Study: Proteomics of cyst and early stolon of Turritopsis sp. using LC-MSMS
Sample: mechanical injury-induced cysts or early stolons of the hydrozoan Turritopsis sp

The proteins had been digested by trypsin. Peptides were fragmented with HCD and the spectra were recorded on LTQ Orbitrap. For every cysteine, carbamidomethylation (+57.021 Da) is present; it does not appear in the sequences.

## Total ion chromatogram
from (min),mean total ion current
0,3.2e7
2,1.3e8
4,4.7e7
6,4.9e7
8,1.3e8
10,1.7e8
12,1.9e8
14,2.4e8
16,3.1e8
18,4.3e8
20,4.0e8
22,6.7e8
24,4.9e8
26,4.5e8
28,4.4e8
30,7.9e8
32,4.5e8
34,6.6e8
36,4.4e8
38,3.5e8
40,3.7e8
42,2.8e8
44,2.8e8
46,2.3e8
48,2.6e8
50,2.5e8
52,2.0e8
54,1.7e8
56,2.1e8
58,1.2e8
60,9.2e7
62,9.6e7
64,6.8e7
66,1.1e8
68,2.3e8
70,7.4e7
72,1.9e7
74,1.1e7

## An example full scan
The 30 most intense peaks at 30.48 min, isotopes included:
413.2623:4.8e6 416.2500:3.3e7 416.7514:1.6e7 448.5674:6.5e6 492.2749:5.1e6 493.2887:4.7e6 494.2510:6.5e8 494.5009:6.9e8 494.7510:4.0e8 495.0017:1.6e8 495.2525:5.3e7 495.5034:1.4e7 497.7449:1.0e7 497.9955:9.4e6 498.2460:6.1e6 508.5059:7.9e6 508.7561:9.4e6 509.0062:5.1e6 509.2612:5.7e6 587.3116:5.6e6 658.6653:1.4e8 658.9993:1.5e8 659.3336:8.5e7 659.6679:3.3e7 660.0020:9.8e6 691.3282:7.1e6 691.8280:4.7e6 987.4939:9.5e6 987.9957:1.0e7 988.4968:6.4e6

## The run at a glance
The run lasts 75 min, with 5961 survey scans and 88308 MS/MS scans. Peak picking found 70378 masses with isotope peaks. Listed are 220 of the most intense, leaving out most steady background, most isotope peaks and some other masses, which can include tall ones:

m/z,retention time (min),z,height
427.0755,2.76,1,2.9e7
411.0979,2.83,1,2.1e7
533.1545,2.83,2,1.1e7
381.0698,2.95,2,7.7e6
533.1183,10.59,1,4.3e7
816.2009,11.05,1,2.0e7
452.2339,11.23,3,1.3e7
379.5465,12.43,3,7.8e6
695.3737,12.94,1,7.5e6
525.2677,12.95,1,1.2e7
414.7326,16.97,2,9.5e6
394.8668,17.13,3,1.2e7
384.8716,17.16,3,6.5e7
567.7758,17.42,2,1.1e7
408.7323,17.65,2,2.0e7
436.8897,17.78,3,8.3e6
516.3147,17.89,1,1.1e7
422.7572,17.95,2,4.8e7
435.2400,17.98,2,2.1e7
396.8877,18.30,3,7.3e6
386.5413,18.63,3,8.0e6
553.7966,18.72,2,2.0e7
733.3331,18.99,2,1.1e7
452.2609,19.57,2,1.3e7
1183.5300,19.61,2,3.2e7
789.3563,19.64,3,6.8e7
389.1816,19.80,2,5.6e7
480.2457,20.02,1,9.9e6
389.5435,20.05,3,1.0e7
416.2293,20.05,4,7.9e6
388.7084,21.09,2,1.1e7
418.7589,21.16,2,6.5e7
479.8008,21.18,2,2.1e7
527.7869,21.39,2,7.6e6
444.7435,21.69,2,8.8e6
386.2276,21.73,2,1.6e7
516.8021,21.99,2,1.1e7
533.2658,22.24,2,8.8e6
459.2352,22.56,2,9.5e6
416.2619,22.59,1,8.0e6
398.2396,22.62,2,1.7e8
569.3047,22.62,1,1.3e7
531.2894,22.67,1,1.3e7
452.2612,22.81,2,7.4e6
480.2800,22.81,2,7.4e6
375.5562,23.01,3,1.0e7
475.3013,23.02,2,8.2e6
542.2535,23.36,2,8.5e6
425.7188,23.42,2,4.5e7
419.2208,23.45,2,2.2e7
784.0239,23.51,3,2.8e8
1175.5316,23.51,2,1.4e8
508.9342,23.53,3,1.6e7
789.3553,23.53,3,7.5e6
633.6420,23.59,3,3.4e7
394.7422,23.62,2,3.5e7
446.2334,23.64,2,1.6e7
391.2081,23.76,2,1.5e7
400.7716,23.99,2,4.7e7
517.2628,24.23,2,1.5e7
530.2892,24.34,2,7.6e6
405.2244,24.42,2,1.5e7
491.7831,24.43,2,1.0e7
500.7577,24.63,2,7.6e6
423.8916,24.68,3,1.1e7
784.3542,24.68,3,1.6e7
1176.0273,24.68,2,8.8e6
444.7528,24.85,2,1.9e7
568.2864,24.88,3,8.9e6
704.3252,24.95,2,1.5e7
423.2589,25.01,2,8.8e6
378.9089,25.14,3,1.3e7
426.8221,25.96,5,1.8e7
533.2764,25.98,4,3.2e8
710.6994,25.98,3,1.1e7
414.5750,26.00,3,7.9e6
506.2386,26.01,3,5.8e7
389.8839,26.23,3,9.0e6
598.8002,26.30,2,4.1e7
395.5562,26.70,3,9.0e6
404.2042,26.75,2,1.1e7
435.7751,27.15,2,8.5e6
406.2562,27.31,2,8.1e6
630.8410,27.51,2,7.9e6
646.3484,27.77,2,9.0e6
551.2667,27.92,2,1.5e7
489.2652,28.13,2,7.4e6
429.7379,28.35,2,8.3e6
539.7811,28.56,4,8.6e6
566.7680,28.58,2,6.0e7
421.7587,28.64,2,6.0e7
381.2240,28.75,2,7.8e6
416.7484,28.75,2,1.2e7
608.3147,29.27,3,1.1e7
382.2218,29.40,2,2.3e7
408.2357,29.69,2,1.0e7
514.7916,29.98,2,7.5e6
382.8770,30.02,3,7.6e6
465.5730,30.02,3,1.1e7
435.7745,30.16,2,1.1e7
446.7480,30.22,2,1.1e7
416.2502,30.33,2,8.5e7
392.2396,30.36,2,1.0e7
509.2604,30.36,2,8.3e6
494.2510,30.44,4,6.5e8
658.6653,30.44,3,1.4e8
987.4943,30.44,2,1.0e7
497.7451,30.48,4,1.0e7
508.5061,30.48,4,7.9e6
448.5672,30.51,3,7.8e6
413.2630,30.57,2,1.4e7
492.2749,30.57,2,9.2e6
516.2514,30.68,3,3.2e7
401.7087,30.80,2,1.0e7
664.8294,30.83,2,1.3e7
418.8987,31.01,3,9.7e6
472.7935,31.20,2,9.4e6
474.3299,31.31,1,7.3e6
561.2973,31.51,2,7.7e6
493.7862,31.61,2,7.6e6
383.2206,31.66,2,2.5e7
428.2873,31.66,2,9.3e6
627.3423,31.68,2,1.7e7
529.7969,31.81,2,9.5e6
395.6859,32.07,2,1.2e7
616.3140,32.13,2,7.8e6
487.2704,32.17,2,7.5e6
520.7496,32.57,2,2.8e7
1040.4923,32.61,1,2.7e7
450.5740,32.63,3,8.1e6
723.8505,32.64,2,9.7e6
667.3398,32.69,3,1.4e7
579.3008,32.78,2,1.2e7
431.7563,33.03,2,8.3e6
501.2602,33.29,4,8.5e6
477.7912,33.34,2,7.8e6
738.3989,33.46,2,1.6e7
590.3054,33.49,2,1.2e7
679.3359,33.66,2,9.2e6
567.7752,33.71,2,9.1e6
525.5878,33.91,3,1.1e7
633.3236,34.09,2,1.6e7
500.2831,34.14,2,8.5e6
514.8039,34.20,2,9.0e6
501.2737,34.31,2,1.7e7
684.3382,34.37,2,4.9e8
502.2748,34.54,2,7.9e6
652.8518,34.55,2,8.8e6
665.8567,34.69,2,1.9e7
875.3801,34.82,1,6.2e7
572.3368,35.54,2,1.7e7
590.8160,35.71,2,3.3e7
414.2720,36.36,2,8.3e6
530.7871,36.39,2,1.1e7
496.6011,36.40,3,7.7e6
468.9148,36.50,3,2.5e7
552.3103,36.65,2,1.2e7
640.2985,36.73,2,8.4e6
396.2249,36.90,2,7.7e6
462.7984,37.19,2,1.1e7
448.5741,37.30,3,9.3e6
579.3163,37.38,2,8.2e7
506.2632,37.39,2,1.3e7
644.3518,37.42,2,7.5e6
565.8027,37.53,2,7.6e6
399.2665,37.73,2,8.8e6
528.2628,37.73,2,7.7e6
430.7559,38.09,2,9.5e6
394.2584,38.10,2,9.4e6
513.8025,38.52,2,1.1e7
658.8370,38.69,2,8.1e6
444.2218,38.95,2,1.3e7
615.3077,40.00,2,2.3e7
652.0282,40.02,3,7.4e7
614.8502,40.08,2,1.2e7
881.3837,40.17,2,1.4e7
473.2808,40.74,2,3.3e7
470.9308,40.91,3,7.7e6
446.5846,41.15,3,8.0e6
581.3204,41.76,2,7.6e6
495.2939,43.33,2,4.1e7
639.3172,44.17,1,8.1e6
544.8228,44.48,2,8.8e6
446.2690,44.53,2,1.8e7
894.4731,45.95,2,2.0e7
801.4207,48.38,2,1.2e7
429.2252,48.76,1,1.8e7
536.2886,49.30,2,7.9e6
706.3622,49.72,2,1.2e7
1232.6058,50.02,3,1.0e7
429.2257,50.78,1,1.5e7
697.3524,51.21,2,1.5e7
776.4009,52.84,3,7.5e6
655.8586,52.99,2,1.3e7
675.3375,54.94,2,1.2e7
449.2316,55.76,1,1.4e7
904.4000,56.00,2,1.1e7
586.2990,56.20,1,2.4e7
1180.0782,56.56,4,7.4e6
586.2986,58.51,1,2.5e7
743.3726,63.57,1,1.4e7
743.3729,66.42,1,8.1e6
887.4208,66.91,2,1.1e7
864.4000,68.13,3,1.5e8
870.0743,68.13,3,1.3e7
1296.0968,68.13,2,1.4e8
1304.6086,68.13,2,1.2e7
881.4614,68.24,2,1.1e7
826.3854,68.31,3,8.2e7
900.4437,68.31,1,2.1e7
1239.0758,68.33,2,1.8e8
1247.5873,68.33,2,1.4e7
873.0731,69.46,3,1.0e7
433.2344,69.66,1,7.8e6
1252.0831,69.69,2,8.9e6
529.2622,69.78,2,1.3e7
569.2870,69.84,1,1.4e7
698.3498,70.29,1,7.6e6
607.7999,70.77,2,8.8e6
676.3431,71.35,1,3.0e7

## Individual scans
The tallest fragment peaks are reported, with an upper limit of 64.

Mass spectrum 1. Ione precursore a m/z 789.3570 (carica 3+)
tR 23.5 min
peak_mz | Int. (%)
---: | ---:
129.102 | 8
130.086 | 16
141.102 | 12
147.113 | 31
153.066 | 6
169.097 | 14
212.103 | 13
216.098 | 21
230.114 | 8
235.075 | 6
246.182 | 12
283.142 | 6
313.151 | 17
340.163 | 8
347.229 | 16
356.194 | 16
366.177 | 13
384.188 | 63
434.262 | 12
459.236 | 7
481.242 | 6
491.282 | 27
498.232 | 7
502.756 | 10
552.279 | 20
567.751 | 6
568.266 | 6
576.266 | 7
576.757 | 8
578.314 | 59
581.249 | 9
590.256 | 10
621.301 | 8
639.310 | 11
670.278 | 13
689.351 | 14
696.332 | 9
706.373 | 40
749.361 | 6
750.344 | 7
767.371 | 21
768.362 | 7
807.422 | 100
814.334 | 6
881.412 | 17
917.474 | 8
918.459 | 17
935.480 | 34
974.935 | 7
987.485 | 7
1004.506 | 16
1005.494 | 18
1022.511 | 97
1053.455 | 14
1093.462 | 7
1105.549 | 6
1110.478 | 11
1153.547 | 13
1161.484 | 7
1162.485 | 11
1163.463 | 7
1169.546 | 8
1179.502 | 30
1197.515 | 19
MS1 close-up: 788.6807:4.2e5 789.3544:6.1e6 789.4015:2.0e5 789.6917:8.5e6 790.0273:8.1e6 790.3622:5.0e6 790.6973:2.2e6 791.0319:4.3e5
What each peak is: y1-H2O+ = 129.102, y1-NH3+ = 130.086, a2+ = 141.102, y1+ = 147.113, b2+ = 169.097, int. PN = 212.103, int. NT = 216.098, int. QT = 230.114, int. SM(+15.99) = 235.075, y2+ = 246.182, b3+ = 283.142, int. PNT = 313.151, y3+ = 347.229, a4+ = 356.194, b4-H2O+ = 366.177, b4+ = 384.188, y4+ = 434.262, y9-H2O++ = 459.236, b5+ = 481.242, y5+ = 491.282, int. PASGAN = 498.232, y10-H2O++ = 502.756, b6+ = 552.279, y6+ = 578.314, b7-H2O+ = 621.301, b7+ = 639.310, y7-NH3+ = 689.351, b8+ = 696.332, y7+ = 706.373, b9-H2O+ = 749.361, b9-NH3+ = 750.344, b9+ = 767.371, y8+ = 807.422, b10+ = 881.412, y9-H2O+ = 917.474, y9-NH3+ = 918.459, y9+ = 935.480, y10-H2O+ = 1004.506, y10-NH3+ = 1005.494, y10+ = 1022.511, b12+ = 1053.455, b13-NH3+ = 1093.462, y11-CH4SO+ = 1105.549, b13+ = 1110.478, y11+ = 1169.546, b14-H2O+ = 1179.502, b14+ = 1197.515
Peptide: APNTPASGANGDGSM(+15.99)SQTQSGSTVK (confidence 0.99)

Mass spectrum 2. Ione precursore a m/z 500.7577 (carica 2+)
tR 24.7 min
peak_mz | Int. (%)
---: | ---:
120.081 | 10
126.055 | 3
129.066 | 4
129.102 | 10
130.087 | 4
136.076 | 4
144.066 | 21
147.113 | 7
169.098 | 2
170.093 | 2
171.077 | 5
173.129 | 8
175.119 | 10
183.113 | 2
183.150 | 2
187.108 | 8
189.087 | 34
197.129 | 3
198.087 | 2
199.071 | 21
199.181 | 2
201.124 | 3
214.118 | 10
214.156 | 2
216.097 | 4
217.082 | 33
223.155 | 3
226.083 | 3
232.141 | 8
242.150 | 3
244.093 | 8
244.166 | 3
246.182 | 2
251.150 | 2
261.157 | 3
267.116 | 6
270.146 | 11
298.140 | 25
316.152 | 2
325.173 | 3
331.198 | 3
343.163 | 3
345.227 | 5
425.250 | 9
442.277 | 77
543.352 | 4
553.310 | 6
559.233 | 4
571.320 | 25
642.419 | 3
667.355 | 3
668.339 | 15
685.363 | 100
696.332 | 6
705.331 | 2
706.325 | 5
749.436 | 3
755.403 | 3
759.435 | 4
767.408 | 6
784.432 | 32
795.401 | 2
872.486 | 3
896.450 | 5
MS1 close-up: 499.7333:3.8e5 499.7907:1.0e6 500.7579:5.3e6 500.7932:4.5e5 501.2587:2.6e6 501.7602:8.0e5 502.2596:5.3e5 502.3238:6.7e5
What each peak is: int. TV-CO = 173.129, y1+ = 175.119, int. TV-H2O = 183.113, a2+ = 189.087, b2-H2O+ = 199.071, int. TV = 201.124, int. VN = 214.118, int. NE-CO = 216.097, b2+ = 217.082, int. NE-H2O = 226.083, y2+ = 232.141, int. NE = 244.093, b3-H2O+ = 298.140, b3+ = 316.152, int. VNE = 343.163, y3+ = 345.227, y4-NH3+ = 425.250, y4+ = 442.277, y5-H2O+ = 553.310, b5+ = 559.233, y5+ = 571.320, y6-H2O+ = 667.355, y6-NH3+ = 668.339, y6+ = 685.363, y7-NH3+ = 767.408, y7+ = 784.432
Peptide: DTVNEPLGR (confidence 0.50); alternatively DTVNEPIGR (confidence 0.50)
Leucine and isoleucine cannot be told apart here.

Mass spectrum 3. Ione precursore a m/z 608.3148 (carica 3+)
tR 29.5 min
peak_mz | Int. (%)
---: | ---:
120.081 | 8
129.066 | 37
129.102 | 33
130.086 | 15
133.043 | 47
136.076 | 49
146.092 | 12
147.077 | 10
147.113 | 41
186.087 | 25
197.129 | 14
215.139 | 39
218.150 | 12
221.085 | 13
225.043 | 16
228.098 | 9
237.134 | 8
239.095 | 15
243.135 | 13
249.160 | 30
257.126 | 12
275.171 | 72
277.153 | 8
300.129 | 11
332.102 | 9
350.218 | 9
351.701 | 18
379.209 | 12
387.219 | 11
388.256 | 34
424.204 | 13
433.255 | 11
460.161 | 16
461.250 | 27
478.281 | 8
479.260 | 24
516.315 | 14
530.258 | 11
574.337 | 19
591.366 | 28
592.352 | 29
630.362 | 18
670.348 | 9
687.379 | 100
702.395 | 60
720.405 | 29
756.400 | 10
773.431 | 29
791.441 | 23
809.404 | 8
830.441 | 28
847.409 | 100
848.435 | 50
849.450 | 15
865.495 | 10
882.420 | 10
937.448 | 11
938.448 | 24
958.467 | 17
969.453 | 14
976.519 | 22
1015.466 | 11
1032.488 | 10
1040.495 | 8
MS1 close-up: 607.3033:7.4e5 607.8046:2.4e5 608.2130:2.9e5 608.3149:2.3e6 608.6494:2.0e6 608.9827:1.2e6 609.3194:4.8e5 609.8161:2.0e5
What each peak is: int. AG = 129.066, y1-H2O+ = 129.102, y1-NH3+ = 130.086, C(cam) immonium = 133.043, y1+ = 147.113, int. GQ = 186.087, a2+ = 215.139, y2+ = 218.150, int. VH = 237.134, b2+ = 243.135, int. QAG = 257.126, y3+ = 275.171, int. GNQ = 300.129, int. CGN = 332.102, int. IVH = 350.218, b6-H2O++ = 351.701, int. HIQ = 379.209, b7-H2O++ = 387.219, y4+ = 388.256, y8++ = 424.204, int. QCGN = 460.161, b4-H2O+ = 461.250, int. VHIQ = 478.281, b4+ = 479.260, y5+ = 516.315, b5-H2O+ = 574.337, b5+ = 592.352, y6+ = 630.362, y7-NH3+ = 670.348, y7+ = 687.379, b6-H2O+ = 702.395, b6+ = 720.405, b7-H2O+ = 773.431, b7+ = 791.441, y8+ = 847.409, b9+ = 976.519, y10-NH3+ = 1015.466, y10+ = 1032.488
Peptide: EIVHIQAGQCGNQIGAK (confidence 0.50); alternatively EIVHLQAGQCGNQIGAK (confidence 0.50)
Leucine and isoleucine cannot be told apart here.

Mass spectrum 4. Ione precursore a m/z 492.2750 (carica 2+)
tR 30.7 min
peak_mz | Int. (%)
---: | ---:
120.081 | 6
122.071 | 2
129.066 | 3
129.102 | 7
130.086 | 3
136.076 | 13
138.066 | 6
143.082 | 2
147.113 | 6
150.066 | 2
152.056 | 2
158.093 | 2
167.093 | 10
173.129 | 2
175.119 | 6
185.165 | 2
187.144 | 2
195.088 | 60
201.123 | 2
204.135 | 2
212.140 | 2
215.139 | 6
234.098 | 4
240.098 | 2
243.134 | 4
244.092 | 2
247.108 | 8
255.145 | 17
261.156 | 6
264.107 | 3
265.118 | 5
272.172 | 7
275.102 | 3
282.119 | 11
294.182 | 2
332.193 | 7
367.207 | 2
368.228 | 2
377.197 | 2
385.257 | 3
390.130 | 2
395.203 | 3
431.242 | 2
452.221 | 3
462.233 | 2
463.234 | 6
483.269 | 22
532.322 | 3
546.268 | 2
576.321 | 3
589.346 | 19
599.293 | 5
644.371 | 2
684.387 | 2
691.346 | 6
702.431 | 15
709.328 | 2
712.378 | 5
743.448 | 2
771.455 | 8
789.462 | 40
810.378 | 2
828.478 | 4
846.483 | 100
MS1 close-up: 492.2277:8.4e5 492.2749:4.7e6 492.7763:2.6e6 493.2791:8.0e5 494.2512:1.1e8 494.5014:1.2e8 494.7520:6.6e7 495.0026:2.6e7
What each peak is: F immonium = 120.081, y1-NH3+ = 158.093, a2+ = 167.093, int. SL-CO = 173.129, y1+ = 175.119, b2+ = 195.088, int. SL = 201.123, y2-NH3+ = 255.145, b3-H2O+ = 264.107, y2+ = 272.172, b3+ = 282.119, a4+ = 367.207, y3-NH3+ = 368.228, b4-H2O+ = 377.197, y3+ = 385.257, b4+ = 395.203, b5+ = 452.221, p-H2O++ = 483.269, y4+ = 532.322, y5+ = 589.346, b6+ = 599.293, a7+ = 684.387, y6+ = 702.431, b7+ = 712.378, y7-H2O+ = 771.455, y7+ = 789.462, y8-H2O+ = 828.478, y8+ = 846.483
Peptide: HGSLGFLPR (confidence 0.99)

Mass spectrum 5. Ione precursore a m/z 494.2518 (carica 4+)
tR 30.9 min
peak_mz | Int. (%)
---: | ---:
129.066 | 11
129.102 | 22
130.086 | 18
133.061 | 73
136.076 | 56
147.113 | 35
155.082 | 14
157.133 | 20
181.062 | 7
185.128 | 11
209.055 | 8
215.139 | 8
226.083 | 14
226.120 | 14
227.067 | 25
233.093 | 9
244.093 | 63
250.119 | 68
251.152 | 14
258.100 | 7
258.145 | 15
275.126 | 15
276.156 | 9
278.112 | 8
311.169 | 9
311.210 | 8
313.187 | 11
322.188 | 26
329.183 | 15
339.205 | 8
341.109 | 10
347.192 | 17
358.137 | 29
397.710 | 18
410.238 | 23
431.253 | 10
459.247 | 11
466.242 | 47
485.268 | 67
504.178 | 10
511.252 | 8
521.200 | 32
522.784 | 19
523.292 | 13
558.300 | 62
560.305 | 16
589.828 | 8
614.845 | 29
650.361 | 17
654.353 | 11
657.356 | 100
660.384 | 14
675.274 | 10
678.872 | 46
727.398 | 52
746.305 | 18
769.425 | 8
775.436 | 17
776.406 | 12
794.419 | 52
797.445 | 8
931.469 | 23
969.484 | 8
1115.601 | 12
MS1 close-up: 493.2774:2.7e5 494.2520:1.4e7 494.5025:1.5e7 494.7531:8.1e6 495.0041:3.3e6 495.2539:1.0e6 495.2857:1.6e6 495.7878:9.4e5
What each peak is: int. GA = 129.066, y1-H2O+ = 129.102, y1-NH3+ = 130.086, Y immonium = 136.076, y1+ = 147.113, int. PG = 155.082, int. AI-CO = 157.133, int. AI = 185.128, b2-H2O+ = 226.083, int. PGA = 226.120, b2-NH3+ = 227.067, b2+ = 244.093, int. NY-CO = 250.119, int. IH = 251.152, y2-H2O+ = 258.145, int. HH = 275.126, y2+ = 276.156, int. NY = 278.112, y8+++ = 311.169, int. GAIA = 313.187, int. AIH = 322.188, y6++ = 329.183, int. PGAI = 339.205, b3-NH3+ = 341.109, y3+ = 347.192, b3+ = 358.137, y7++ = 397.710, y11+++ = 410.238, int. AIHH = 459.247, y8++ = 466.242, y14+++ = 485.268, b4-NH3+ = 504.178, int. PNVAE = 511.252, b4+ = 521.200, y9++ = 522.784, y10++ = 558.300, y5+ = 560.305, y11++ = 614.845, y12++ = 650.361, y6+ = 657.356, b6+ = 675.274, y13++ = 678.872, y14++ = 727.398, b7+ = 746.305, y7-H2O+ = 776.406, y7+ = 794.419, y8+ = 931.469, y10+ = 1115.601
Peptide: DQNYPGAIAIHHPNVAEK (confidence 0.99)

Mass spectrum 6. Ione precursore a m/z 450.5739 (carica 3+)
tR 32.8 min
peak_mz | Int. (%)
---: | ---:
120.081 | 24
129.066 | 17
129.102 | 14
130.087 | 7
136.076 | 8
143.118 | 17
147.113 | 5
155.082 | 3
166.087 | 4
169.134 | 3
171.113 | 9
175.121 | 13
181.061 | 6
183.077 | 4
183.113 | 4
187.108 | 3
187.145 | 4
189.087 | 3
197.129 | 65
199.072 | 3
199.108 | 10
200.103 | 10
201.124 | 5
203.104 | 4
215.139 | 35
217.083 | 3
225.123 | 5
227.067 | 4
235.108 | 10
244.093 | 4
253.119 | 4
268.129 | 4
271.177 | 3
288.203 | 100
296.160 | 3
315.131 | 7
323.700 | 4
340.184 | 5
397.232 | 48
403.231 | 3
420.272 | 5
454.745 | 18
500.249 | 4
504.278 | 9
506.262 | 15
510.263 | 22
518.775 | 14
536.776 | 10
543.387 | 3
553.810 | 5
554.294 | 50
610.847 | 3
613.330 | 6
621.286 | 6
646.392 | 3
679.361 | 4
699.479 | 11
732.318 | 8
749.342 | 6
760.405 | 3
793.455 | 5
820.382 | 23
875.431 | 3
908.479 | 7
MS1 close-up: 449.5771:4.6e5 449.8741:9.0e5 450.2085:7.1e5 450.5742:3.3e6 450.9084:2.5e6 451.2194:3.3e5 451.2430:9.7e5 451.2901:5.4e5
What each peak is: F immonium = 120.081, y1+ = 175.121, int. TD-CO = 189.087, int. TD-H2O = 199.072, int. AQ = 200.103, a2+ = 215.139, int. TD = 217.083, b2-H2O+ = 225.123, int. QD = 244.093, y2-NH3+ = 271.177, y2+ = 288.203, b3-H2O+ = 296.160, int. AQD = 315.131, y5++ = 323.700, y6++ = 397.232, y3+ = 403.231, y7++ = 454.745, y4+ = 504.278, int. DFK(+14.02)T = 506.262, y8-NH3++ = 510.263, y8++ = 518.775, y9++ = 554.294, y5+ = 646.392, y6+ = 793.455, y7+ = 908.479
Peptide: EIAQDFK(+14.02)TDLR (confidence 0.90)

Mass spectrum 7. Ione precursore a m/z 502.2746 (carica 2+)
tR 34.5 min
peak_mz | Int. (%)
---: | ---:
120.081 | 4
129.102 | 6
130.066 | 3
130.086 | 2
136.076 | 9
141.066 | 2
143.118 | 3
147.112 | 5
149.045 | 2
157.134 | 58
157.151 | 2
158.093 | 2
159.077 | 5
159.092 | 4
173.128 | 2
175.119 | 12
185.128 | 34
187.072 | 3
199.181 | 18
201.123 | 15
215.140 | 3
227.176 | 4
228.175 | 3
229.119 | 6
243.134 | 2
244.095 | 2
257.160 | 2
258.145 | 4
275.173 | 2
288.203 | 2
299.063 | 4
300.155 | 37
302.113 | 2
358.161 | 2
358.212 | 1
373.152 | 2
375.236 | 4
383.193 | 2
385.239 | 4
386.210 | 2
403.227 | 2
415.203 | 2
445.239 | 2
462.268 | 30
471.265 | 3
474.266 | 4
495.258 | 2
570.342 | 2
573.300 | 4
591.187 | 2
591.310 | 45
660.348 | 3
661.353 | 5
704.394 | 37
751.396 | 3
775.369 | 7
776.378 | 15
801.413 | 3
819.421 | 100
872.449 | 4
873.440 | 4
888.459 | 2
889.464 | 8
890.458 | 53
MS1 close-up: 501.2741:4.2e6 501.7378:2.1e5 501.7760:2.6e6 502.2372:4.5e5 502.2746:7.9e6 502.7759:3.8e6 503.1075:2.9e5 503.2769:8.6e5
What each peak is: a2+ = 157.134, y1-NH3+ = 158.093, int. AD-CO = 159.077, int. SL-CO = 173.128, y1+ = 175.119, b2+ = 185.128, int. AD = 187.072, int. SL = 201.123, int. LE-CO = 215.140, int. DL = 229.119, int. LE = 243.134, y2+ = 288.203, b3+ = 300.155, int. DLE = 358.161, y3-NH3+ = 358.212, y3+ = 375.236, y4-NH3+ = 445.239, y4+ = 462.268, y5-H2O+ = 573.300, y5+ = 591.310, y6+ = 704.394, y7-H2O+ = 801.413, y7+ = 819.421, y8-H2O+ = 872.449, y8+ = 890.458
Peptide: LADLESSLR (confidence 0.99)

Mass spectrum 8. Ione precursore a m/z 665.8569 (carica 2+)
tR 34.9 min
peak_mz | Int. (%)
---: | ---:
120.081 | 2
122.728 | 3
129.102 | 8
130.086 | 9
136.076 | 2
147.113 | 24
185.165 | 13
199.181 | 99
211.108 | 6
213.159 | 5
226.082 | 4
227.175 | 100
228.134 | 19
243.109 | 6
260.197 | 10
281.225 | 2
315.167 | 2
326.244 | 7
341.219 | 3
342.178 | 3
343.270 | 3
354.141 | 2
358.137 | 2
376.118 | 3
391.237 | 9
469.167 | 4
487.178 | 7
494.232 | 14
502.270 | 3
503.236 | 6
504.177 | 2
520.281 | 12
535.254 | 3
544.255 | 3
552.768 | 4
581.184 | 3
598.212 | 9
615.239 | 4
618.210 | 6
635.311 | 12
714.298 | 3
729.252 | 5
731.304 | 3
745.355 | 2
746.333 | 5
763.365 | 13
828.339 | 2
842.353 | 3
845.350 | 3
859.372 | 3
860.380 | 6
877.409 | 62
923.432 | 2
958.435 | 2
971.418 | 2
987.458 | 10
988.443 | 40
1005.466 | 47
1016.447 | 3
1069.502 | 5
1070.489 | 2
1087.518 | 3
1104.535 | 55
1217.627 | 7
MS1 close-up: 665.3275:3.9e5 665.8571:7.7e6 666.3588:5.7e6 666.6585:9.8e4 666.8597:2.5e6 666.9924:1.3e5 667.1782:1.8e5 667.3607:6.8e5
What each peak is: y1-H2O+ = 129.102, y1-NH3+ = 130.086, y1+ = 147.113, int. LV-CO = 185.165, a2+ = 199.181, int. LV = 213.159, b2+ = 227.175, int. VQ = 228.134, int. QN = 243.109, y2+ = 260.197, b3+ = 326.244, int. LVQ = 341.219, int. VQN = 342.178, int. NQD = 358.137, int. DEM = 376.118, y3+ = 391.237, int. NQDE = 487.178, y8-H2O++ = 494.232, y4-H2O+ = 502.270, y8++ = 503.236, int. QDEM = 504.177, y4+ = 520.281, y9-NH3++ = 544.255, y9++ = 552.768, y5+ = 635.311, y6-H2O+ = 745.355, y6-NH3+ = 746.333, y6+ = 763.365, y7-NH3+ = 860.380, y7+ = 877.409, y8-H2O+ = 987.458, y8-NH3+ = 988.443, y8+ = 1005.466, y9-NH3+ = 1087.518, y9+ = 1104.535, y10+ = 1217.627
Peptide: LLVQNQDEMIK (confidence 0.99)

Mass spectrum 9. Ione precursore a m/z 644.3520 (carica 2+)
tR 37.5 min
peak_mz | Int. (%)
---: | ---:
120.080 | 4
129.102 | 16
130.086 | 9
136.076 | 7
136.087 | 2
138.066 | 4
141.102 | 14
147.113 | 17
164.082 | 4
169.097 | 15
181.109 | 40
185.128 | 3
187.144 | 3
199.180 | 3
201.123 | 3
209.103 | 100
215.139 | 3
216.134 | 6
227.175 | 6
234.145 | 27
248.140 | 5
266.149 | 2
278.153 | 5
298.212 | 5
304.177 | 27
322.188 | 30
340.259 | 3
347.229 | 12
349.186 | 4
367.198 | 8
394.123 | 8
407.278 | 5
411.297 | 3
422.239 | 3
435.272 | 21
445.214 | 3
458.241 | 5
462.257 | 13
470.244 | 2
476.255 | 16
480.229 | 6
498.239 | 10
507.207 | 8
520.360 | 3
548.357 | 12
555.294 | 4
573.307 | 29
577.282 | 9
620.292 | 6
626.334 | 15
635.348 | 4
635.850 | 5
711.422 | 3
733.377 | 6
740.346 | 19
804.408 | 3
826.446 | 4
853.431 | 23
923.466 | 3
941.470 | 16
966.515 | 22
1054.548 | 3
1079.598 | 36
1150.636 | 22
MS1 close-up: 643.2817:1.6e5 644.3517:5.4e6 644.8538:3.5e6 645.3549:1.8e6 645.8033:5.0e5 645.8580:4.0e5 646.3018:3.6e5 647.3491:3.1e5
What each peak is: y1-H2O+ = 129.102, y1-NH3+ = 130.086, Y immonium = 136.076, y1+ = 147.113, a2+ = 181.109, int. AL = 185.128, int. LI-CO = 199.180, int. LS = 201.123, b2+ = 209.103, y2-H2O+ = 216.134, int. LI = 227.175, y2+ = 234.145, int. ALI = 298.212, b3-H2O+ = 304.177, b3+ = 322.188, int. LII = 340.259, y3+ = 347.229, int. YDD = 394.123, a4+ = 407.278, int. ALII = 411.297, b4+ = 435.272, y4+ = 462.257, int. IYDD = 507.207, a5+ = 520.360, b5+ = 548.357, y5+ = 577.282, p-H2O++ = 635.348, p-H2O++ M+1 = 635.850, b6+ = 711.422, y6+ = 740.346, b7+ = 826.446, y7+ = 853.431, b8-H2O+ = 923.466, b8+ = 941.470, y8+ = 966.515, b9+ = 1054.548, y9+ = 1079.598, y10+ = 1150.636
Peptide: HALIIYDDLSK (confidence 0.99)

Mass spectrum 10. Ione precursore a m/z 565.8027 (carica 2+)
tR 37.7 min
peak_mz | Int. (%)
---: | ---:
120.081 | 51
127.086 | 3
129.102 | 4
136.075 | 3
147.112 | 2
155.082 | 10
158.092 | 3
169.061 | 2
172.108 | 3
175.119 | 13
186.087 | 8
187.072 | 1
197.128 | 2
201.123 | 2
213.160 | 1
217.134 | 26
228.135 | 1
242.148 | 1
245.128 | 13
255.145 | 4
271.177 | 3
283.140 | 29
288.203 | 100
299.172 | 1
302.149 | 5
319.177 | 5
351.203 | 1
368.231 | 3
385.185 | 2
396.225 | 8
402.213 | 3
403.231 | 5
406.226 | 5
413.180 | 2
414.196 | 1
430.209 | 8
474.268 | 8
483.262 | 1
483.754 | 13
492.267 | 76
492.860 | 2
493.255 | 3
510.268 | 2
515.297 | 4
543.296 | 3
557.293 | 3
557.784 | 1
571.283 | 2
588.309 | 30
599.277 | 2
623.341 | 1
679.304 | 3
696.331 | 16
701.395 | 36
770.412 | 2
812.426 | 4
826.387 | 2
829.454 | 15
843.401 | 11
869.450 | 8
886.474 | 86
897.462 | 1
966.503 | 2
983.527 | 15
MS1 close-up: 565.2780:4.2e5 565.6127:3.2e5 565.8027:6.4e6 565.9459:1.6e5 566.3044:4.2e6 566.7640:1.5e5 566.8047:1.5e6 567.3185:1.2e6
What each peak is: F immonium = 120.081, int. PG-CO = 127.086, int. PG = 155.082, y1-NH3+ = 158.092, y1+ = 175.119, int. GQ = 186.087, int. AD = 187.072, a2+ = 217.134, int. LN = 228.135, int. QL = 242.148, b2+ = 245.128, y2-NH3+ = 271.177, int. PGQ = 283.140, y2+ = 288.203, int. GQL = 299.172, b3+ = 302.149, y6++ = 351.203, int. PGQL = 396.225, a4+ = 402.213, y3+ = 403.231, y7-H2O++ = 406.226, b4-NH3+ = 413.180, int. LNAD = 414.196, b4+ = 430.209, y4+ = 474.268, y9-H2O++ = 483.262, y9-NH3++ = 483.754, y9++ = 492.267, int. PGQLN = 510.268, a5+ = 515.297, b5+ = 543.296, p-NH3++ = 557.293, y5-NH3+ = 571.283, y5+ = 588.309, y6+ = 701.395, y7-NH3+ = 812.426, y7+ = 829.454, b8+ = 843.401, y8-NH3+ = 869.450, y8+ = 886.474, y9-NH3+ = 966.503, y9+ = 983.527
Peptide: FPGQLNADLR (confidence 0.99)

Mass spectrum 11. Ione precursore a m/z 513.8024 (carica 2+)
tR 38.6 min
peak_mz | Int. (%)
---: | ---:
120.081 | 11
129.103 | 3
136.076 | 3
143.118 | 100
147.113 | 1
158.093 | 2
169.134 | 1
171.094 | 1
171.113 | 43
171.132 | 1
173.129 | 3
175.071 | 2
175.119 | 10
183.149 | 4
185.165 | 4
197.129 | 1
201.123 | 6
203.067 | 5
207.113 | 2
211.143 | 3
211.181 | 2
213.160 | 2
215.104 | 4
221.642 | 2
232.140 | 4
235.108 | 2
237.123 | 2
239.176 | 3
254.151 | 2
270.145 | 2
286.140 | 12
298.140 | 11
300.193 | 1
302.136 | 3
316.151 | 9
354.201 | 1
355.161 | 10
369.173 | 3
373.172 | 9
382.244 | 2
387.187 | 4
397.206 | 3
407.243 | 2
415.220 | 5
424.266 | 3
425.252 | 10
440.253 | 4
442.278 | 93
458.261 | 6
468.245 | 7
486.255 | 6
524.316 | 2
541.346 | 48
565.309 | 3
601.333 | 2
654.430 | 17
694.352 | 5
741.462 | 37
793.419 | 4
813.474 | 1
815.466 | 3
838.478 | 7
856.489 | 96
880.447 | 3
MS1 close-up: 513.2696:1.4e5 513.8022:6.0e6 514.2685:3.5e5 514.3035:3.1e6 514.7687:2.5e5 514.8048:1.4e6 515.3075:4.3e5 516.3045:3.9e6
What each peak is: a2+ = 143.118, y1-NH3+ = 158.093, int. VP-CO = 169.134, b2+ = 171.113, int. SL-CO = 173.129, int. DS-CO = 175.071, y1+ = 175.119, int. PI-CO = 183.149, int. LV-CO = 185.165, int. VP = 197.129, int. SL = 201.123, int. DS = 203.067, int. PI = 211.143, int. LV = 213.160, int. VD = 215.104, y2+ = 232.140, b3+ = 286.140, int. DSL-H2O = 298.140, int. SLV = 300.193, int. VDS = 302.136, int. DSL = 316.151, b4-H2O+ = 355.161, b4+ = 373.172, int. VDSL = 415.220, y4-H2O+ = 424.266, y4-NH3+ = 425.252, y4+ = 442.278, a5+ = 458.261, b5-H2O+ = 468.245, b5+ = 486.255, y5-NH3+ = 524.316, y5+ = 541.346, y6+ = 654.430, y7+ = 741.462, y8-H2O+ = 838.478, y8+ = 856.489
Peptide: AVDSLVPIGR (confidence 0.99)

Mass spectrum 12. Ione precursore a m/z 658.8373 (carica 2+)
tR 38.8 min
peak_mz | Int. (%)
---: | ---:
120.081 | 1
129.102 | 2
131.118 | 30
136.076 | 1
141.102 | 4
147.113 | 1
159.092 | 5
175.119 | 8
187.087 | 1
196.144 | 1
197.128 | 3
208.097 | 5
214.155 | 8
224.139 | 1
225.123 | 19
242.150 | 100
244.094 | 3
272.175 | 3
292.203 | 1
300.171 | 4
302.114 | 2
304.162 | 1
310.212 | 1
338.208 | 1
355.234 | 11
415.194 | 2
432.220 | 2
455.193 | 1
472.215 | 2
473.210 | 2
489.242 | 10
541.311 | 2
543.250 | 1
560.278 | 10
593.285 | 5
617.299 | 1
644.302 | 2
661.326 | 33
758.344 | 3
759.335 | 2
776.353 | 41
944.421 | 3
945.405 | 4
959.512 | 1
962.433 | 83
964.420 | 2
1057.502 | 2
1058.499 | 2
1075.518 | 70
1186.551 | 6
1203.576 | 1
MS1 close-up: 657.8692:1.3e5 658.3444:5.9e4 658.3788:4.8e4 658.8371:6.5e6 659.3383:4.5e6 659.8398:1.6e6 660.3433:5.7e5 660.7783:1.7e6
What each peak is: W immonium = 159.092, y1+ = 175.119, a2+ = 214.155, b2-H2O+ = 224.139, b2-NH3+ = 225.123, b2+ = 242.150, int. IW-CO = 272.175, int. IW = 300.171, int. WD = 302.114, y2+ = 304.162, b3-NH3+ = 338.208, b3+ = 355.234, y3-NH3+ = 415.194, y3+ = 432.220, y4-NH3+ = 472.215, y8-NH3++ = 473.210, y4+ = 489.242, b4+ = 541.311, y5-NH3+ = 543.250, y5+ = 560.278, y10-H2O++ = 593.285, y6-NH3+ = 644.302, y6+ = 661.326, y7-H2O+ = 758.344, y7+ = 776.353, y8-H2O+ = 944.421, y8-NH3+ = 945.405, y8+ = 962.433, y9-H2O+ = 1057.502, y9-NH3+ = 1058.499, y9+ = 1075.518, y10-NH3+ = 1186.551, y10+ = 1203.576
Peptide: LQIWDTAGQER (confidence 0.80); alternatively LQLWDTAGQER (confidence 0.15)
Leucine and isoleucine cannot be told apart here.

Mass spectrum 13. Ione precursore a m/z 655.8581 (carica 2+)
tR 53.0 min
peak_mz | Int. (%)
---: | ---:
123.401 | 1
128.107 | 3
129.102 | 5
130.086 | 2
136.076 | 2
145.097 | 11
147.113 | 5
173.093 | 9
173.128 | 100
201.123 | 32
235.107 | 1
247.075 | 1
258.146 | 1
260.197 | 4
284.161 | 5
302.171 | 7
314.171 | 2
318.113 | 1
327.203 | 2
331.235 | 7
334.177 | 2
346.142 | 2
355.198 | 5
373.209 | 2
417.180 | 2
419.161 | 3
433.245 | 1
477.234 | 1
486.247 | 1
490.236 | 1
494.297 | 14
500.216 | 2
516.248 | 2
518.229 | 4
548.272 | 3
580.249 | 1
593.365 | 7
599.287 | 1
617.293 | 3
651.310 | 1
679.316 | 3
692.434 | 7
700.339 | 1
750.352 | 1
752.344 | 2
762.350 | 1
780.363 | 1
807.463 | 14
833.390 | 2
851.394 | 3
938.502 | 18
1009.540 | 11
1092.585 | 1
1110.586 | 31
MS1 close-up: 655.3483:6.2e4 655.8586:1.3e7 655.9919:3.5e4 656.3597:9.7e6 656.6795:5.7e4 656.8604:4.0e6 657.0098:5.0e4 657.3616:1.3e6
What each peak is: y1-H2O+ = 129.102, y1-NH3+ = 130.086, Y immonium = 136.076, int. TA-CO = 145.097, y1+ = 147.113, int. TA = 173.093, a2+ = 173.128, b2+ = 201.123, int. YA = 235.107, int. MD = 247.075, y2+ = 260.197, b3-H2O+ = 284.161, b3+ = 302.171, int. DVV = 314.171, int. AMD = 318.113, y3+ = 331.235, int. VYA = 334.177, int. MDV = 346.142, b4-H2O+ = 355.198, b4+ = 373.209, int. AMDV = 417.180, int. TAMD = 419.161, int. VVYA = 433.245, int. DVVY = 477.234, y4+ = 494.297, y5+ = 593.365, y6+ = 692.434, b7-H2O+ = 700.339, y7+ = 807.463, y8+ = 938.502, y9+ = 1009.540, y10-H2O+ = 1092.585, y10+ = 1110.586
Peptide: TVTAMDVVYALK (confidence 0.99)

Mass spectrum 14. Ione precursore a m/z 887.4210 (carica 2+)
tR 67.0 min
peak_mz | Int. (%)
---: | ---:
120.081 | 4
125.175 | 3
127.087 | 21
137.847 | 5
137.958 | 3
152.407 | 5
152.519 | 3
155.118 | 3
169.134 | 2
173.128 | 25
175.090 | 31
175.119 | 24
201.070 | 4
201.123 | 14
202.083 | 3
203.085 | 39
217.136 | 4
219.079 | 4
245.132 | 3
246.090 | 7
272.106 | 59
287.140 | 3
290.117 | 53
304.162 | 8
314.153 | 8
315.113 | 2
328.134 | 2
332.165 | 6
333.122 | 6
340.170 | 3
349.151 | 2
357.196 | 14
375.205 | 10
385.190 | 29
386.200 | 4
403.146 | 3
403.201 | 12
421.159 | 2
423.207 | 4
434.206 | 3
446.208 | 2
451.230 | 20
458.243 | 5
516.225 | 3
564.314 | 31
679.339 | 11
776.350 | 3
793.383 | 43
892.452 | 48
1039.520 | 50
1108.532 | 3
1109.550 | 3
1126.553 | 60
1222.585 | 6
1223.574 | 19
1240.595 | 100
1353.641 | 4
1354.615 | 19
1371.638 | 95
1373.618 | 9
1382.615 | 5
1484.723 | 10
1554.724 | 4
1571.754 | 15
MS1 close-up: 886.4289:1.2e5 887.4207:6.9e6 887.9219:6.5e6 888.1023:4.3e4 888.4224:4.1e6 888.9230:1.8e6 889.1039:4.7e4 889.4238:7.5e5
What each peak is: F immonium = 120.081, int. SI-CO = 173.128, a2+ = 175.090, y1+ = 175.119, int. MS-H2O = 201.070, int. SI = 201.123, int. NS = 202.083, b2+ = 203.085, int. IM-CO = 217.136, int. MS = 219.079, int. IM = 245.132, int. MN = 246.090, b3-H2O+ = 272.106, b3+ = 290.117, y2+ = 304.162, int. MSI-H2O = 314.153, int. MNS-H2O = 315.113, int. MSI = 332.165, int. MNS = 333.122, int. NSF = 349.151, a4+ = 375.205, b4-H2O+ = 385.190, b4+ = 403.201, y3-NH3+ = 434.206, int. SIMN = 446.208, y3+ = 451.230, y4+ = 564.314, y5+ = 679.339, y6-NH3+ = 776.350, y6+ = 793.383, y7+ = 892.452, y8+ = 1039.520, y9-H2O+ = 1108.532, y9+ = 1126.553, y10-H2O+ = 1222.585, y10-NH3+ = 1223.574, y10+ = 1240.595, y11-NH3+ = 1354.615, y11+ = 1371.638, y12+ = 1484.723, y13-NH3+ = 1554.724, y13+ = 1571.754
Peptide: AMSIMNSFVNDIFER (confidence 0.99)

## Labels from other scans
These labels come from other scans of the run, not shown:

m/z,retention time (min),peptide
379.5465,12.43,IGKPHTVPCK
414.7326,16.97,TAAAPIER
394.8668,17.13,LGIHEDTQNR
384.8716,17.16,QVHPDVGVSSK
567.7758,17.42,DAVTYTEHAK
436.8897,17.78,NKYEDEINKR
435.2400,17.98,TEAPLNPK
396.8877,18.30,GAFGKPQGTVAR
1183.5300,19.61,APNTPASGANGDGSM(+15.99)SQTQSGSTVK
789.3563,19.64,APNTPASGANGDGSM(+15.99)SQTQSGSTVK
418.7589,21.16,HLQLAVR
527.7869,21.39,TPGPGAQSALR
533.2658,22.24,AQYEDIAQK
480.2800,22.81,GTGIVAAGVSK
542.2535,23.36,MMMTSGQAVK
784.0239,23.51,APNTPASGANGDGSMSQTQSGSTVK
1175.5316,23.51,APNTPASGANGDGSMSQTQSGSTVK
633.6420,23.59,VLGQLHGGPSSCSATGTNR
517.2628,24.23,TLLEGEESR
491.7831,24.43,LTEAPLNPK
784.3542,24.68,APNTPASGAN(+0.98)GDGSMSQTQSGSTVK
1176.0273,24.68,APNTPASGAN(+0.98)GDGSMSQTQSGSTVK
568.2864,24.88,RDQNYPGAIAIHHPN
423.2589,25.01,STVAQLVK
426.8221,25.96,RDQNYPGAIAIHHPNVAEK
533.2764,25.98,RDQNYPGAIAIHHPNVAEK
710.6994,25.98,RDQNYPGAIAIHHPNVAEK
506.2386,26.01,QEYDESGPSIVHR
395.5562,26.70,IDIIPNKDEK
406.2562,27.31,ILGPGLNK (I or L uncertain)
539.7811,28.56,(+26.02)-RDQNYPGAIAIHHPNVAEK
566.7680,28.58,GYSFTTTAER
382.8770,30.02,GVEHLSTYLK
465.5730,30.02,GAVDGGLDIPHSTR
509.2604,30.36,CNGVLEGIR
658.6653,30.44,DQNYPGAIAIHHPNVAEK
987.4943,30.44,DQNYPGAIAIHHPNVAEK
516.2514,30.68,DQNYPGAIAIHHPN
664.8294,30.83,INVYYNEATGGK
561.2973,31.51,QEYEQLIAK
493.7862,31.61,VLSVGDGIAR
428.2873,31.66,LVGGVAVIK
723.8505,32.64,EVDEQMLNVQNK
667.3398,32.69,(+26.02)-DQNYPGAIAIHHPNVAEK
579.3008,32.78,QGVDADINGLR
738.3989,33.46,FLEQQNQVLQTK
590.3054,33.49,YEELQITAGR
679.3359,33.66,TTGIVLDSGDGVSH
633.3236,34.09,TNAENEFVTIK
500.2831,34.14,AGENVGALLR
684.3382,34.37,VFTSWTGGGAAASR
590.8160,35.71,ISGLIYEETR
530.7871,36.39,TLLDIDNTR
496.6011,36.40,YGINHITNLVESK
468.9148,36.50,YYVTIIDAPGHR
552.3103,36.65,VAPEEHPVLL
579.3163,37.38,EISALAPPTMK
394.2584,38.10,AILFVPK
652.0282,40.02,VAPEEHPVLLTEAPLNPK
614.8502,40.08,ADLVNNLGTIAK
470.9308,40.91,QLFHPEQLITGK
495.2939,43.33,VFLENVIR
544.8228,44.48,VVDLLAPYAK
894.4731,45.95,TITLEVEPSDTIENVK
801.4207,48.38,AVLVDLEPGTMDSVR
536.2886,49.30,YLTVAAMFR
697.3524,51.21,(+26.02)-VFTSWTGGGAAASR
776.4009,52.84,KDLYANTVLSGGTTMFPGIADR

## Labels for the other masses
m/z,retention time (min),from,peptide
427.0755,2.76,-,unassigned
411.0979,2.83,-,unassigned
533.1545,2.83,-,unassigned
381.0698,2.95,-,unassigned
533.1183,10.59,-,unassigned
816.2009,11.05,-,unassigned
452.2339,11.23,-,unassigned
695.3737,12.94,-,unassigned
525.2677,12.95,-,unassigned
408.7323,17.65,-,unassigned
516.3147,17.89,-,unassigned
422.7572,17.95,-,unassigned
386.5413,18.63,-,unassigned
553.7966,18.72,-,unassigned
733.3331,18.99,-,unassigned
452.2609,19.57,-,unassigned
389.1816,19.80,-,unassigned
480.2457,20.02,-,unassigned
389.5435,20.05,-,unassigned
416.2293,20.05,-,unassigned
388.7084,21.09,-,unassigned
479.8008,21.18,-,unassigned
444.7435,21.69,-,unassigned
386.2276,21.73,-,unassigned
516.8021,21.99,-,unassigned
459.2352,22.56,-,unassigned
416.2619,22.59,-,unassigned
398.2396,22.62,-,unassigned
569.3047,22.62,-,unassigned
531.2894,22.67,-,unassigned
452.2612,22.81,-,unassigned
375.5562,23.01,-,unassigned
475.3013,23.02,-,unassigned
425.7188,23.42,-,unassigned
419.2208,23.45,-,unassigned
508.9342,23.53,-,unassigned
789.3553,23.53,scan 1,APNTPASGANGDGSM(+15.99)SQTQSGSTVK
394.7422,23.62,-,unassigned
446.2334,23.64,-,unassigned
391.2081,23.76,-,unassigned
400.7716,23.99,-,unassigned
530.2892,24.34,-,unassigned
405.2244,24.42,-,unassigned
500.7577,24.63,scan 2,DTVNEPLGR (I or L uncertain)
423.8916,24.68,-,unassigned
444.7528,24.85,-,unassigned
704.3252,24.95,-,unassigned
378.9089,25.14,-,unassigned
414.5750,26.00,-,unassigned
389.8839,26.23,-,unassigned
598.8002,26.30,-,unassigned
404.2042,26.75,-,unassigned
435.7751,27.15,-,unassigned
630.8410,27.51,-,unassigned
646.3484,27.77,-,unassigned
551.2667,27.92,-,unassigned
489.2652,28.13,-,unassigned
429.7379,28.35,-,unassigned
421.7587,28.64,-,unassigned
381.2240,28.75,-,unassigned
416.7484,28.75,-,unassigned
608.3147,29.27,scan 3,EIVHIQAGQCGNQIGAK (I or L uncertain)
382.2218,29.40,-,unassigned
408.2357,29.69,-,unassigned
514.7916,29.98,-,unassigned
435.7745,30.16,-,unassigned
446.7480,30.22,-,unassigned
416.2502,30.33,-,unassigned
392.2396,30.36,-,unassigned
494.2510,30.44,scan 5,DQNYPGAIAIHHPNVAEK
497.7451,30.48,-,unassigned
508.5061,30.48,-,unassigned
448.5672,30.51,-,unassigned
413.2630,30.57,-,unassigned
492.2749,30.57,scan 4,HGSLGFLPR
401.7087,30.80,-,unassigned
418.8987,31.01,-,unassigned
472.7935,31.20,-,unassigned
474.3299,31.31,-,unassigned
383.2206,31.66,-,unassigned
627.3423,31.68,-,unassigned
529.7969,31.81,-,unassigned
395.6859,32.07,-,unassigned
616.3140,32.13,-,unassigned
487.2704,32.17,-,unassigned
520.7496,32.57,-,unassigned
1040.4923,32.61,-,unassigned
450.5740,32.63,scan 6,EIAQDFK(+14.02)TDLR
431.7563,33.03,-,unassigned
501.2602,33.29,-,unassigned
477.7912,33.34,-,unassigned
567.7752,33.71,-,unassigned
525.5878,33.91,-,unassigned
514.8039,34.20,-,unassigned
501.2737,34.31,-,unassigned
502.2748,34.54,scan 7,LADLESSLR
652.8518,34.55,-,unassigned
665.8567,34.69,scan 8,LLVQNQDEMIK
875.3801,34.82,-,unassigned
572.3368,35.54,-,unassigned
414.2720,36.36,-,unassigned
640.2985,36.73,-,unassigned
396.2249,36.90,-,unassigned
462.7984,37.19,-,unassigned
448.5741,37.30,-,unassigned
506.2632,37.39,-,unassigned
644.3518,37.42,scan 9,HALIIYDDLSK
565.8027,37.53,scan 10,FPGQLNADLR
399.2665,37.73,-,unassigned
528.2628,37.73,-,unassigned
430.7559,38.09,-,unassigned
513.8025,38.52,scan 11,AVDSLVPIGR
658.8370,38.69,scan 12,LQIWDTAGQER (I or L uncertain)
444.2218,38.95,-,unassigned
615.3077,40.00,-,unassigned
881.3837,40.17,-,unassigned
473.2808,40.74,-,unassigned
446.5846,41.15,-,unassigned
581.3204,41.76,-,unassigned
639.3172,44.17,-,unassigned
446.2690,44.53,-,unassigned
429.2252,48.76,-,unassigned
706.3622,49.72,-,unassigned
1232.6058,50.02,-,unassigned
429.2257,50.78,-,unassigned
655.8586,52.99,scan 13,TVTAMDVVYALK
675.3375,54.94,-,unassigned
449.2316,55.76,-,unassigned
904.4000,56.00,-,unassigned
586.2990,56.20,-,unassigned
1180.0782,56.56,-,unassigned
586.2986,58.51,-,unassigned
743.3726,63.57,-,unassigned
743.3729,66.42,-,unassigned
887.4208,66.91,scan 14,AMSIMNSFVNDIFER
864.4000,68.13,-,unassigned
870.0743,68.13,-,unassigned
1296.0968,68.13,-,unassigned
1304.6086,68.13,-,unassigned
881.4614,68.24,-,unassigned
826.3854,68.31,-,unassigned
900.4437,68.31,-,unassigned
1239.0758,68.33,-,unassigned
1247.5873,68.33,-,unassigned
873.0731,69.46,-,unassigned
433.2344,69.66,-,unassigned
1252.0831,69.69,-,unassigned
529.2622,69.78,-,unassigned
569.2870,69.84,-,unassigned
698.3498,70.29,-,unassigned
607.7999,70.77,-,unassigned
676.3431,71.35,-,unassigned